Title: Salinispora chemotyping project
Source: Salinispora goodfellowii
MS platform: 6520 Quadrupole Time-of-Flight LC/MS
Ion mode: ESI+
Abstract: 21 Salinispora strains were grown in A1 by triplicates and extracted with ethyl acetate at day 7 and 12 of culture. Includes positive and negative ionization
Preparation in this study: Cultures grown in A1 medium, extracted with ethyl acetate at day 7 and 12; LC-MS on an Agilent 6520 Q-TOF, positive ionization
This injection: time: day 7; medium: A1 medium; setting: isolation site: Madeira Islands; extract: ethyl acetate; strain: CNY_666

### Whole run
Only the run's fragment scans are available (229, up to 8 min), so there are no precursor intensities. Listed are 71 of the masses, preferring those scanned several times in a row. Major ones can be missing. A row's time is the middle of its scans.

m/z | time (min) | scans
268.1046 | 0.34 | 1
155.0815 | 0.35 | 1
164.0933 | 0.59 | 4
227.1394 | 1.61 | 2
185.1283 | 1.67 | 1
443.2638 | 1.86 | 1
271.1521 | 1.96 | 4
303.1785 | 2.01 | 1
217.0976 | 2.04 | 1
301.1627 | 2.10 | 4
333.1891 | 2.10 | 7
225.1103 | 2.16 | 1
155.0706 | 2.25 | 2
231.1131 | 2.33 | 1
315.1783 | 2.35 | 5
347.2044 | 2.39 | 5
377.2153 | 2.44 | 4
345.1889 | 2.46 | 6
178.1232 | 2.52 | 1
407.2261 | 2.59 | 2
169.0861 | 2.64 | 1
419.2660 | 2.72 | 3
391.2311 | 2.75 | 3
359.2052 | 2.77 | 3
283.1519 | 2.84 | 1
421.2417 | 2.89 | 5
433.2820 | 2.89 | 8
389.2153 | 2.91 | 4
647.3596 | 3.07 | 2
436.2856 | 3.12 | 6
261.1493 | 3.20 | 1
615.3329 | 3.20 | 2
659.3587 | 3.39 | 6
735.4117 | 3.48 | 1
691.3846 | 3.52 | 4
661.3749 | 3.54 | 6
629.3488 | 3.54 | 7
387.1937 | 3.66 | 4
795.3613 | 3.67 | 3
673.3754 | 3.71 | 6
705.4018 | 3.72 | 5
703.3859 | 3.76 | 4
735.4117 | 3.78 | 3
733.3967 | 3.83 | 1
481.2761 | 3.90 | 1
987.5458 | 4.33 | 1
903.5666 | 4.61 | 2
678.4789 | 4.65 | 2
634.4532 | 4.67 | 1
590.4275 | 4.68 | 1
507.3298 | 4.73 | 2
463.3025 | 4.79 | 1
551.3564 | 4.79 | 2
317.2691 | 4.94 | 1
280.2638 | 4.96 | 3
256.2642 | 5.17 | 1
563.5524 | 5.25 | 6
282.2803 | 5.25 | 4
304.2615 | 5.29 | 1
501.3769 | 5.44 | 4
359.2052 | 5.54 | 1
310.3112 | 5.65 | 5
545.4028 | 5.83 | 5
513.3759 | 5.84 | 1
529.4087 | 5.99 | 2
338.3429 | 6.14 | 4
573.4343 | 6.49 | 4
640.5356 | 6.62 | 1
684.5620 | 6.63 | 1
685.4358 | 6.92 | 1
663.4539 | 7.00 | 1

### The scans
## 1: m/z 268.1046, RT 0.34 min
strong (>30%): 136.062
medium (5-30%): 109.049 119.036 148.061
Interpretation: [M+H]+ of C10H13N5O4, probably Adenosine, Nc1ncnc2c1ncn2C1OC(CO)C(O)C1O.
Ranked candidates for C10H13N5O4 [M+H]+:
- Adenosine, Nc1ncnc2c1ncn2C1OC(CO)C(O)C1O, p=0.87
- something else, p=0.13
Fragment ions:
- 109.049 = C3H9O4+ (loss of C7H5N5)
- 119.036 = C5H3N4+ (loss of C5H11NO4)
- 136.062 = C5H6N5+ protonated adenine

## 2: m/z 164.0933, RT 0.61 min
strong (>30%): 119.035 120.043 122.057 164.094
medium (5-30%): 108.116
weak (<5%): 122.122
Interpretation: 6-dimethylaminopurine, CN(C)c1ncnc2nc[nH]c12; C7H9N5, [M+H]+. No standard was run.
Ranked candidates for C7H9N5 [M+H]+:
- 6-dimethylaminopurine, CN(C)c1ncnc2nc[nH]c12, p=0.93
- something else, p=0.07
Fragment ions:
- 119.035 = C5H3N4+ (loss of C2H7N)
- 120.043 = C5H4N4+•
- 164.094 = C7H10N5+ precursor

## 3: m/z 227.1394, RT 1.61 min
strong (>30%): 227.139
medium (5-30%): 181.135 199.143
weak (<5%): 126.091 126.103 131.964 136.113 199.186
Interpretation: Ion C11H19N2O3+, likely [M+H]+ of C11H18N2O3; structure open.
Ranked candidates for C11H18N2O3 [M+H]+:
- cyclo(2-Hydroxy-Pro-Leu), CC(C)CC1NC(=O)C2(O)CCCN2C1=O, p=0.12
- Staphyloamide A, CCC(C)C1NC(=O)C2(O)CCCN2C1=O, p=0.05
- something else, p=0.83
Fragment ions:
- 126.091 = C7H12NO+ (loss of C4H7NO2)
- 136.113 = C9H14N+ (loss of C2H5NO3)
- 199.143 = C10H19N2O2+ (loss of CO)
- 227.139 = C11H19N2O3+ precursor

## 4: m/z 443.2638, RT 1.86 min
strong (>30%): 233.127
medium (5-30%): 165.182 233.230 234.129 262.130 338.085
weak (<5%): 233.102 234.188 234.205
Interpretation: [2M+Na]+ of C11H18N2O2; a weak lead is Cyclo(proline-leucine), CC(C)CC1NC(=O)C2CCCN2C1=O or something close to it. Another ion of the same compound would help confirm this.

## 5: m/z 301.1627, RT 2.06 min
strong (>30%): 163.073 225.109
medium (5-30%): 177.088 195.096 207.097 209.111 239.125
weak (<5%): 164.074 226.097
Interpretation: Ion C11H21N6O4+, likely [M+H]+ of C11H20N6O4; structure open.
Ranked candidates:
- COCNc1nc(N(CO)COC)nc(N(CO)COC)n1 as [M+H-H2O]+, p=0.18
- COCNc1nc(NC(C)=O)nc(N(COC)COC)n1 as [M+H]+, p=0.07
- COCN(CO)c1nc(NCO)nc(N(COC)COC)n1 as [M+H-H2O]+, p=0.06
- COCNc1nc(N(C)COC)nc(N(C=O)COC)n1 as [M+H]+, p=0.04
- something else, p=0.65
Fragment ions:
- 163.073 = C6H7N6+
- 177.088 = C6H13N2O4+ (loss of C5H8N4)
- 225.109 = C8H13N6O2+ (loss of C3H8O2)
- 239.125 = C9H15N6O2+ (loss of C2H6O2)

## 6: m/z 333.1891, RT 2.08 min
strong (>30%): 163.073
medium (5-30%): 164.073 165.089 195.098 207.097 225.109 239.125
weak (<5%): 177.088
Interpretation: Ion C12H25N6O5+, likely [M+H]+ of C12H24N6O5; structure open.
Ranked candidates for C12H24N6O5 [M+H]+:
- COCN(COC)c1nc(NCO)nc(N(COC)COC)n1, p=0.47
- COCNc1nc(N(CO)COC)nc(N(COC)COC)n1, p=0.30
- something else, p=0.23
Fragment ions:
- 163.073 = C6H7N6+
- 165.089 = C6H9N6+
- 195.098 = C6H15N2O5+ (loss of C6H10N4)
- 207.097 = C7H15N2O5+ (loss of C5H10N4)
- 239.125 = C9H15N6O2+

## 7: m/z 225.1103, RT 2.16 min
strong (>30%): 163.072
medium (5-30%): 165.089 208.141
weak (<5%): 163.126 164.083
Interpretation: Tentatively 2-[(2,6-diaminopurin-9-yl)methoxy]ethanol, Nc1nc(N)c2ncn(COCCO)c2n1 (C8H12N6O2, [M+H]+). A better scan would help confirm this.
Ranked candidates for C8H12N6O2 [M+H]+:
- 2-[(2,6-diaminopurin-9-yl)methoxy]ethanol, Nc1nc(N)c2ncn(COCCO)c2n1, p=0.63
- something else, p=0.37
Fragment ions:
- 163.072 = C6H7N6+ (loss of C2H6O2)

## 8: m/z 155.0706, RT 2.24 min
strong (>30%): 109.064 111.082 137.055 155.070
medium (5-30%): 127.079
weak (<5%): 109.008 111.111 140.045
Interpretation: Ion C8H11O3+, likely [M+H]+ of C8H10O3; structure open.
Fragment ions:
- 109.064 = C7H9O+ (loss of CH2O2)
- 155.070 = C8H11O3+ precursor

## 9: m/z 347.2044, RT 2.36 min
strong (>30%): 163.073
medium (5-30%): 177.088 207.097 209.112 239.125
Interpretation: Tentatively COCNc1nc(N(COC)COC)nc(N(COC)COC)n1 (C13H26N6O5, [M+H]+). Likely class: Triazines.
Ranked candidates for C13H26N6O5 [M+H]+:
- COCNc1nc(N(COC)COC)nc(N(COC)COC)n1, p=0.69
- something else, p=0.31
Fragment ions:
- 163.073 = C6H7N6+
- 207.097 = C7H15N2O5+ (loss of C6H12N4)
- 209.112 = C7H17N2O5+ (loss of C6H10N4)
- 239.125 = C11H17N3O3+•

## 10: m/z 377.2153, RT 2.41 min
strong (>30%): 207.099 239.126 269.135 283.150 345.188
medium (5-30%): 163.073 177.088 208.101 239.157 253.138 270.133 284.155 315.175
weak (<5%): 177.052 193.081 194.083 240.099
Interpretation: [M+H]+ of C14H28N6O6, probably COCN(CO)c1nc(N(COC)COC)nc(N(COC)COC)n1. Likely class: Organonitrogen compounds.
Ranked candidates for C14H28N6O6 [M+H]+:
- COCN(CO)c1nc(N(COC)COC)nc(N(COC)COC)n1, p=0.78
- COCN(COC)c1nc(N(COC)COC)nc(N(COC)OC)n1, p=0.05
- something else, p=0.17
Fragment ions:
- 163.073 = C6H7N6+
- 177.088 = C7H9N6+
- 207.099 = C8H11N6O+
- 269.135 = C12H19N3O4+•
- 283.150 = C11H19N6O3+
- 315.175 = C12H23N6O4+ (loss of C2H6O2)
- 345.188 = C13H25N6O5+ (loss of CH4O)

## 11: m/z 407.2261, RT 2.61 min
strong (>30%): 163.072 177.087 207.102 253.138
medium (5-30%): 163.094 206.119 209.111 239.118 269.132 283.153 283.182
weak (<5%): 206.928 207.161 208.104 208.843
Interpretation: Ion C15H31N6O7+, likely [M+H]+ of C15H30N6O7; structure open.
Ranked candidates for C15H30N6O7 [M+H]+:
- COCOCN(COC)c1nc(N(CO)COC)nc(N(COC)COC)n1, p=0.49
- something else, p=0.51
Fragment ions:
- 163.072 = C6H7N6+
- 206.119 = C12H16NO2+
- 253.138 = C9H21N2O6+ (loss of C6H10N4O)
- 283.153 = C13H21N3O4+•

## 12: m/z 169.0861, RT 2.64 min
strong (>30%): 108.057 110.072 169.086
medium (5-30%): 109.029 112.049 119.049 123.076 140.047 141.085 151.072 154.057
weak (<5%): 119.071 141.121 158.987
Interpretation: Ion C9H13O3+, likely [M+H]+ of C9H12O3; structure open.
Ranked candidates for C9H12O3 [M+H]+:
- 4-hydroxy-3-methoxy-2-prop-2-enylcyclopent-2-en-1-one, C=CCC1=C(OC)C(O)CC1=O, p=0.34
- 6-methoxy-3-methylcyclohexa-1,5-diene-1-carboxylic acid, COC1=CCC(C)C=C1C(=O)O, p=0.06
- Salinilactone F, CCCC(=O)C12CC1COC2=O, p=0.04
- something else, p=0.56
Fragment ions:
- 108.057 = C7H8O+•
- 109.029 = C6H5O2+ (loss of C3H8O)
- 119.049 = C8H7O+
- 140.047 = C7H8O3+•
- 169.086 = C9H13O3+ precursor

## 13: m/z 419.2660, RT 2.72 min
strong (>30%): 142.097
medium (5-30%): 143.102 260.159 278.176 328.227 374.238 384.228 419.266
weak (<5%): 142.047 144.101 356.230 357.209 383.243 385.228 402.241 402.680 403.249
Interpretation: Ion C22H35N4O4+, likely [M+H]+ of C22H34N4O4; structure open. Likely class: Carboxylic acids and derivatives.
Fragment ions:
- 142.097 = C6H12N3O+
- 260.159 = C11H22N3O4+ (loss of C11H13N)
- 278.176 = C16H24NO3+ (loss of C6H11N3O)
- 328.227 = C21H30NO2+ (loss of CH5N3O2)
- 384.228 = C22H30N3O3+ (loss of H2O + NH3)
- 402.241 = C22H32N3O4+ (loss of NH3)
- 419.266 = C22H35N4O4+ precursor

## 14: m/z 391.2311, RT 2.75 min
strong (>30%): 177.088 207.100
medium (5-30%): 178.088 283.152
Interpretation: Hexa(methoxymethyl)melamine, C15H30N6O6, [M+H]+, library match (level 2). SMILES COCN(COC)c1nc(N(COC)COC)nc(N(COC)COC)n1 Stereochemistry is not determined.
Fragment ions:
- 207.100 = C8H11N6O+
- 283.152 = C13H21N3O4+•

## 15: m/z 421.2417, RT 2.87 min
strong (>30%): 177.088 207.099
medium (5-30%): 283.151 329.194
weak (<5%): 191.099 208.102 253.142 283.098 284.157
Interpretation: [M+H]+ of C16H32N6O7, probably COCOCN(COC)c1nc(N(COC)COC)nc(N(COC)COC)n1. Likely class: Organonitrogen compounds.
Ranked candidates for C16H32N6O7 [M+H]+:
- COCOCN(COC)c1nc(N(COC)COC)nc(N(COC)COC)n1, p=0.76
- something else, p=0.24
Fragment ions:
- 177.088 = C7H9N6+
- 207.099 = C8H11N6O+
- 329.194 = C13H25N6O4+ (loss of C3H8O3)

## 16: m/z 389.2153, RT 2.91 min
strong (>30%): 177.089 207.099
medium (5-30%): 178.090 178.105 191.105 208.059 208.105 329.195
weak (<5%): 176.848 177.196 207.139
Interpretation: Ion C15H29N6O6+, likely [M+H]+ of C15H28N6O6; structure open.
Ranked candidates for C15H28N6O6 [M+H]+:
- COCN(COC)c1nc(N(COC)COC)nc(N2COC(C)OC2)n1, p=0.10
- COCN(COC)c1nc(N(COC)COC)nc(N(COC)C(C)=O)n1 (in silico), p=0.03
- something else, p=0.87
Fragment ions:
- 177.089 = C7H9N6+
- 191.105 = C8H11N6+

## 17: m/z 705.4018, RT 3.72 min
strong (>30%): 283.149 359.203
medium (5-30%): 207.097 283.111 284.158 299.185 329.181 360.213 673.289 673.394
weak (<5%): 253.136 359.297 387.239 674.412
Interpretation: C44H51F2N4O2+ fits the precursor's mass; [M+H]+ of C44H50F2N4O2. Structure not assigned.
Fragment ions:
- 207.097 = C13H13F2+
- 299.185 = C17H23N4O+
- 329.181 = C20H23F2N2+
- 359.203 = C20H25F2N4+
- 673.394 = C43H50FN4O2+ (loss of CHF)

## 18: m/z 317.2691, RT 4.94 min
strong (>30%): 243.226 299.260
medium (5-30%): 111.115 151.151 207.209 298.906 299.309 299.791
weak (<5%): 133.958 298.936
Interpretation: A weak lead: MG 15:0, C18H36O4, [M+H]+.
Fragment ions:
- 207.209 = C15H27+
- 299.260 = C18H35O3+ (loss of H2O)

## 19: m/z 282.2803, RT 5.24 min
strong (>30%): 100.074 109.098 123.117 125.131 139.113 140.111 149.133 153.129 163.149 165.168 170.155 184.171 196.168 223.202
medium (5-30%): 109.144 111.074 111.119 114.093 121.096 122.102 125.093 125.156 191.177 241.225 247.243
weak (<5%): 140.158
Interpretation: Ion C18H36NO+, likely [M+H]+ of C18H35NO; structure open. Some main peaks are unassigned, so the spectrum may be mixed.

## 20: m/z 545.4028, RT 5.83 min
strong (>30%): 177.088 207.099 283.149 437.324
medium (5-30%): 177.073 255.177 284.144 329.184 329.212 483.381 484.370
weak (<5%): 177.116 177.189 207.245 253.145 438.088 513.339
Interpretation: Ion C26H53N6O6+, likely [M+H]+ of C26H52N6O6; structure open.
Ranked candidates for C26H52N6O6 [M+H]+:
- CCCCCCCCCCCCOCN(COC)c1nc(N(COC)COC)nc(N(COC)COC)n1 (in silico), p=0.22
- something else, p=0.78
Fragment ions:
- 177.088 = C7H9N6+
- 207.099 = C8H11N6O+
- 255.177 = C7H23N6O4+
- 284.144 = C21H18N+
- 329.212 = C10H29N6O6+
- 437.324 = C24H43N3O4+•

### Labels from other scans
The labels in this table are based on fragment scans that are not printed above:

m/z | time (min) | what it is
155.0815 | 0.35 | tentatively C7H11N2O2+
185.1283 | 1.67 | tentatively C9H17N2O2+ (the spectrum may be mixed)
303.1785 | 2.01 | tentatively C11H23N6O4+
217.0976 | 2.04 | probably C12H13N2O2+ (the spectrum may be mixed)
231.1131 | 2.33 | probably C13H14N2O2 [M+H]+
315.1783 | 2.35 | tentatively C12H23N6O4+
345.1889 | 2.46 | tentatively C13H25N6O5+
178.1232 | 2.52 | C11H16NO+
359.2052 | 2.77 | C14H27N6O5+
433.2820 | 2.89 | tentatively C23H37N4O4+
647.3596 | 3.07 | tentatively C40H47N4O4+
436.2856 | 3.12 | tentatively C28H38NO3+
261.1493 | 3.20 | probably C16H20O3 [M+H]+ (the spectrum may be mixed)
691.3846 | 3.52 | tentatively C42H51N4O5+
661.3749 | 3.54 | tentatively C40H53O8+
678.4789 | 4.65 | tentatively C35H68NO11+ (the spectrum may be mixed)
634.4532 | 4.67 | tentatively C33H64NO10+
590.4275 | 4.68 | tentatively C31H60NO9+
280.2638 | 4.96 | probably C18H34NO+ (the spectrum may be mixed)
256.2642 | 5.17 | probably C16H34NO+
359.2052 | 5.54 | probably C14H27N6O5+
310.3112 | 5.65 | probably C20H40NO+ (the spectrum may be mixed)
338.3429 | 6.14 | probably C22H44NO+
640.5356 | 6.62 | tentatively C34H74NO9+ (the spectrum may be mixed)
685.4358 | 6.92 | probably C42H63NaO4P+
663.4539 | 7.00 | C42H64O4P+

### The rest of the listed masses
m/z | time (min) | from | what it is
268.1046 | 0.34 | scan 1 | likely Adenosine, C10H13N5O4 [M+H]+
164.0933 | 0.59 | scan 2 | 6-dimethylaminopurine, C7H9N5 [M+H]+
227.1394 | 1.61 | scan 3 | probably C11H18N2O3 [M+H]+
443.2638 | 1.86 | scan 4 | tentatively Cyclo(proline-leucine) or an isomer, C11H18N2O2 [2M+Na]+
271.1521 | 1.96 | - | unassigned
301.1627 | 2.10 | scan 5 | probably C11H20N6O4 [M+H]+
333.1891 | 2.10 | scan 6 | probably C12H24N6O5 [M+H]+
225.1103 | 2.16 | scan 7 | tentatively 2-[(2,6-diaminopurin-9-yl)methoxy]ethanol, C8H12N6O2 [M+H]+
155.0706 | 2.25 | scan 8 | probably C8H10O3 [M+H]+
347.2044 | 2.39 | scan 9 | tentatively COCNc1nc(N(COC)COC)nc(N(COC)COC)n1, C13H26N6O5 [M+H]+, usually a lab contaminant
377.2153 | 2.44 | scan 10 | likely COCN(CO)c1nc(N(COC)COC)nc(N(COC)COC)n1, C14H28N6O6 [M+H]+, usually a lab contaminant
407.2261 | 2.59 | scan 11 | probably C15H30N6O7 [M+H]+
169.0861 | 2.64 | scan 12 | probably C9H12O3 [M+H]+
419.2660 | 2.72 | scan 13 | probably C22H34N4O4 [M+H]+
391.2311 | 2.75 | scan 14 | putatively Hexa(methoxymethyl)melamine, C15H30N6O6 [M+H]+, usually a lab contaminant
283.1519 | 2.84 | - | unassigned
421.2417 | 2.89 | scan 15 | likely COCOCN(COC)c1nc(N(COC)COC)nc(N(COC)COC)n1, C16H32N6O7 [M+H]+, usually a lab contaminant
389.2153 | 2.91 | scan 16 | probably C15H28N6O6 [M+H]+
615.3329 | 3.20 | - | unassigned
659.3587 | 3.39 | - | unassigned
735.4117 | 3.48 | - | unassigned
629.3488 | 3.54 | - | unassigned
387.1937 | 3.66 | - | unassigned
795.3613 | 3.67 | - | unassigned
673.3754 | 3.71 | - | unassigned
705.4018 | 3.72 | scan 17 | probably C44H50F2N4O2 [M+H]+
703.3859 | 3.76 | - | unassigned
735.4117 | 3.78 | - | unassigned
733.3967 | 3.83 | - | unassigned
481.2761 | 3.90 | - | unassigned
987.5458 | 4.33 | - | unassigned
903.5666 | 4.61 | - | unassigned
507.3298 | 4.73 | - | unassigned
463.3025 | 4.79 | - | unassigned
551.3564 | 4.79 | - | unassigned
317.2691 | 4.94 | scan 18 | tentatively MG 15:0, C18H36O4 [M+H]+
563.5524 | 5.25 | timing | probably [2M+H]+ of the molecule that gives 282.2803 (C18H35NO)
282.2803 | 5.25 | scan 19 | probably C18H35NO [M+H]+ (the spectrum may be mixed)
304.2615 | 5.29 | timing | probably [M+Na]+ of the molecule that gives 282.2803 (C18H35NO)
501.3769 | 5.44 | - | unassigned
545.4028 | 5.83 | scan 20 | probably C26H52N6O6 [M+H]+
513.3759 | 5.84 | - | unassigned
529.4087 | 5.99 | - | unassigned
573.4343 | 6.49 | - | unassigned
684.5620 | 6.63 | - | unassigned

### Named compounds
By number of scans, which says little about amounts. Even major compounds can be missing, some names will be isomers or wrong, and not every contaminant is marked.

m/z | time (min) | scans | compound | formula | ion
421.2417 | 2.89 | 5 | likely COCOCN(COC)c1nc(N(COC)COC)nc(N(COC)COC)n1, usually a lab contaminant | C16H32N6O7 | [M+H]+
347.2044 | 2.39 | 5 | tentatively COCNc1nc(N(COC)COC)nc(N(COC)COC)n1, usually a lab contaminant | C13H26N6O5 | [M+H]+
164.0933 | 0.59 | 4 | 6-dimethylaminopurine | C7H9N5 | [M+H]+
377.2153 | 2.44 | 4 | likely COCN(CO)c1nc(N(COC)COC)nc(N(COC)COC)n1, usually a lab contaminant | C14H28N6O6 | [M+H]+
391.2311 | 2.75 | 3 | putatively Hexa(methoxymethyl)melamine, usually a lab contaminant | C15H30N6O6 | [M+H]+
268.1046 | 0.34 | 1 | likely Adenosine | C10H13N5O4 | [M+H]+
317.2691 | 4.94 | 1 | tentatively MG 15:0 | C18H36O4 | [M+H]+
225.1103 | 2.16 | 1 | tentatively 2-[(2,6-diaminopurin-9-yl)methoxy]ethanol | C8H12N6O2 | [M+H]+
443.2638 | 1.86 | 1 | tentatively Cyclo(proline-leucine) or an isomer | C11H18N2O2 | [2M+Na]+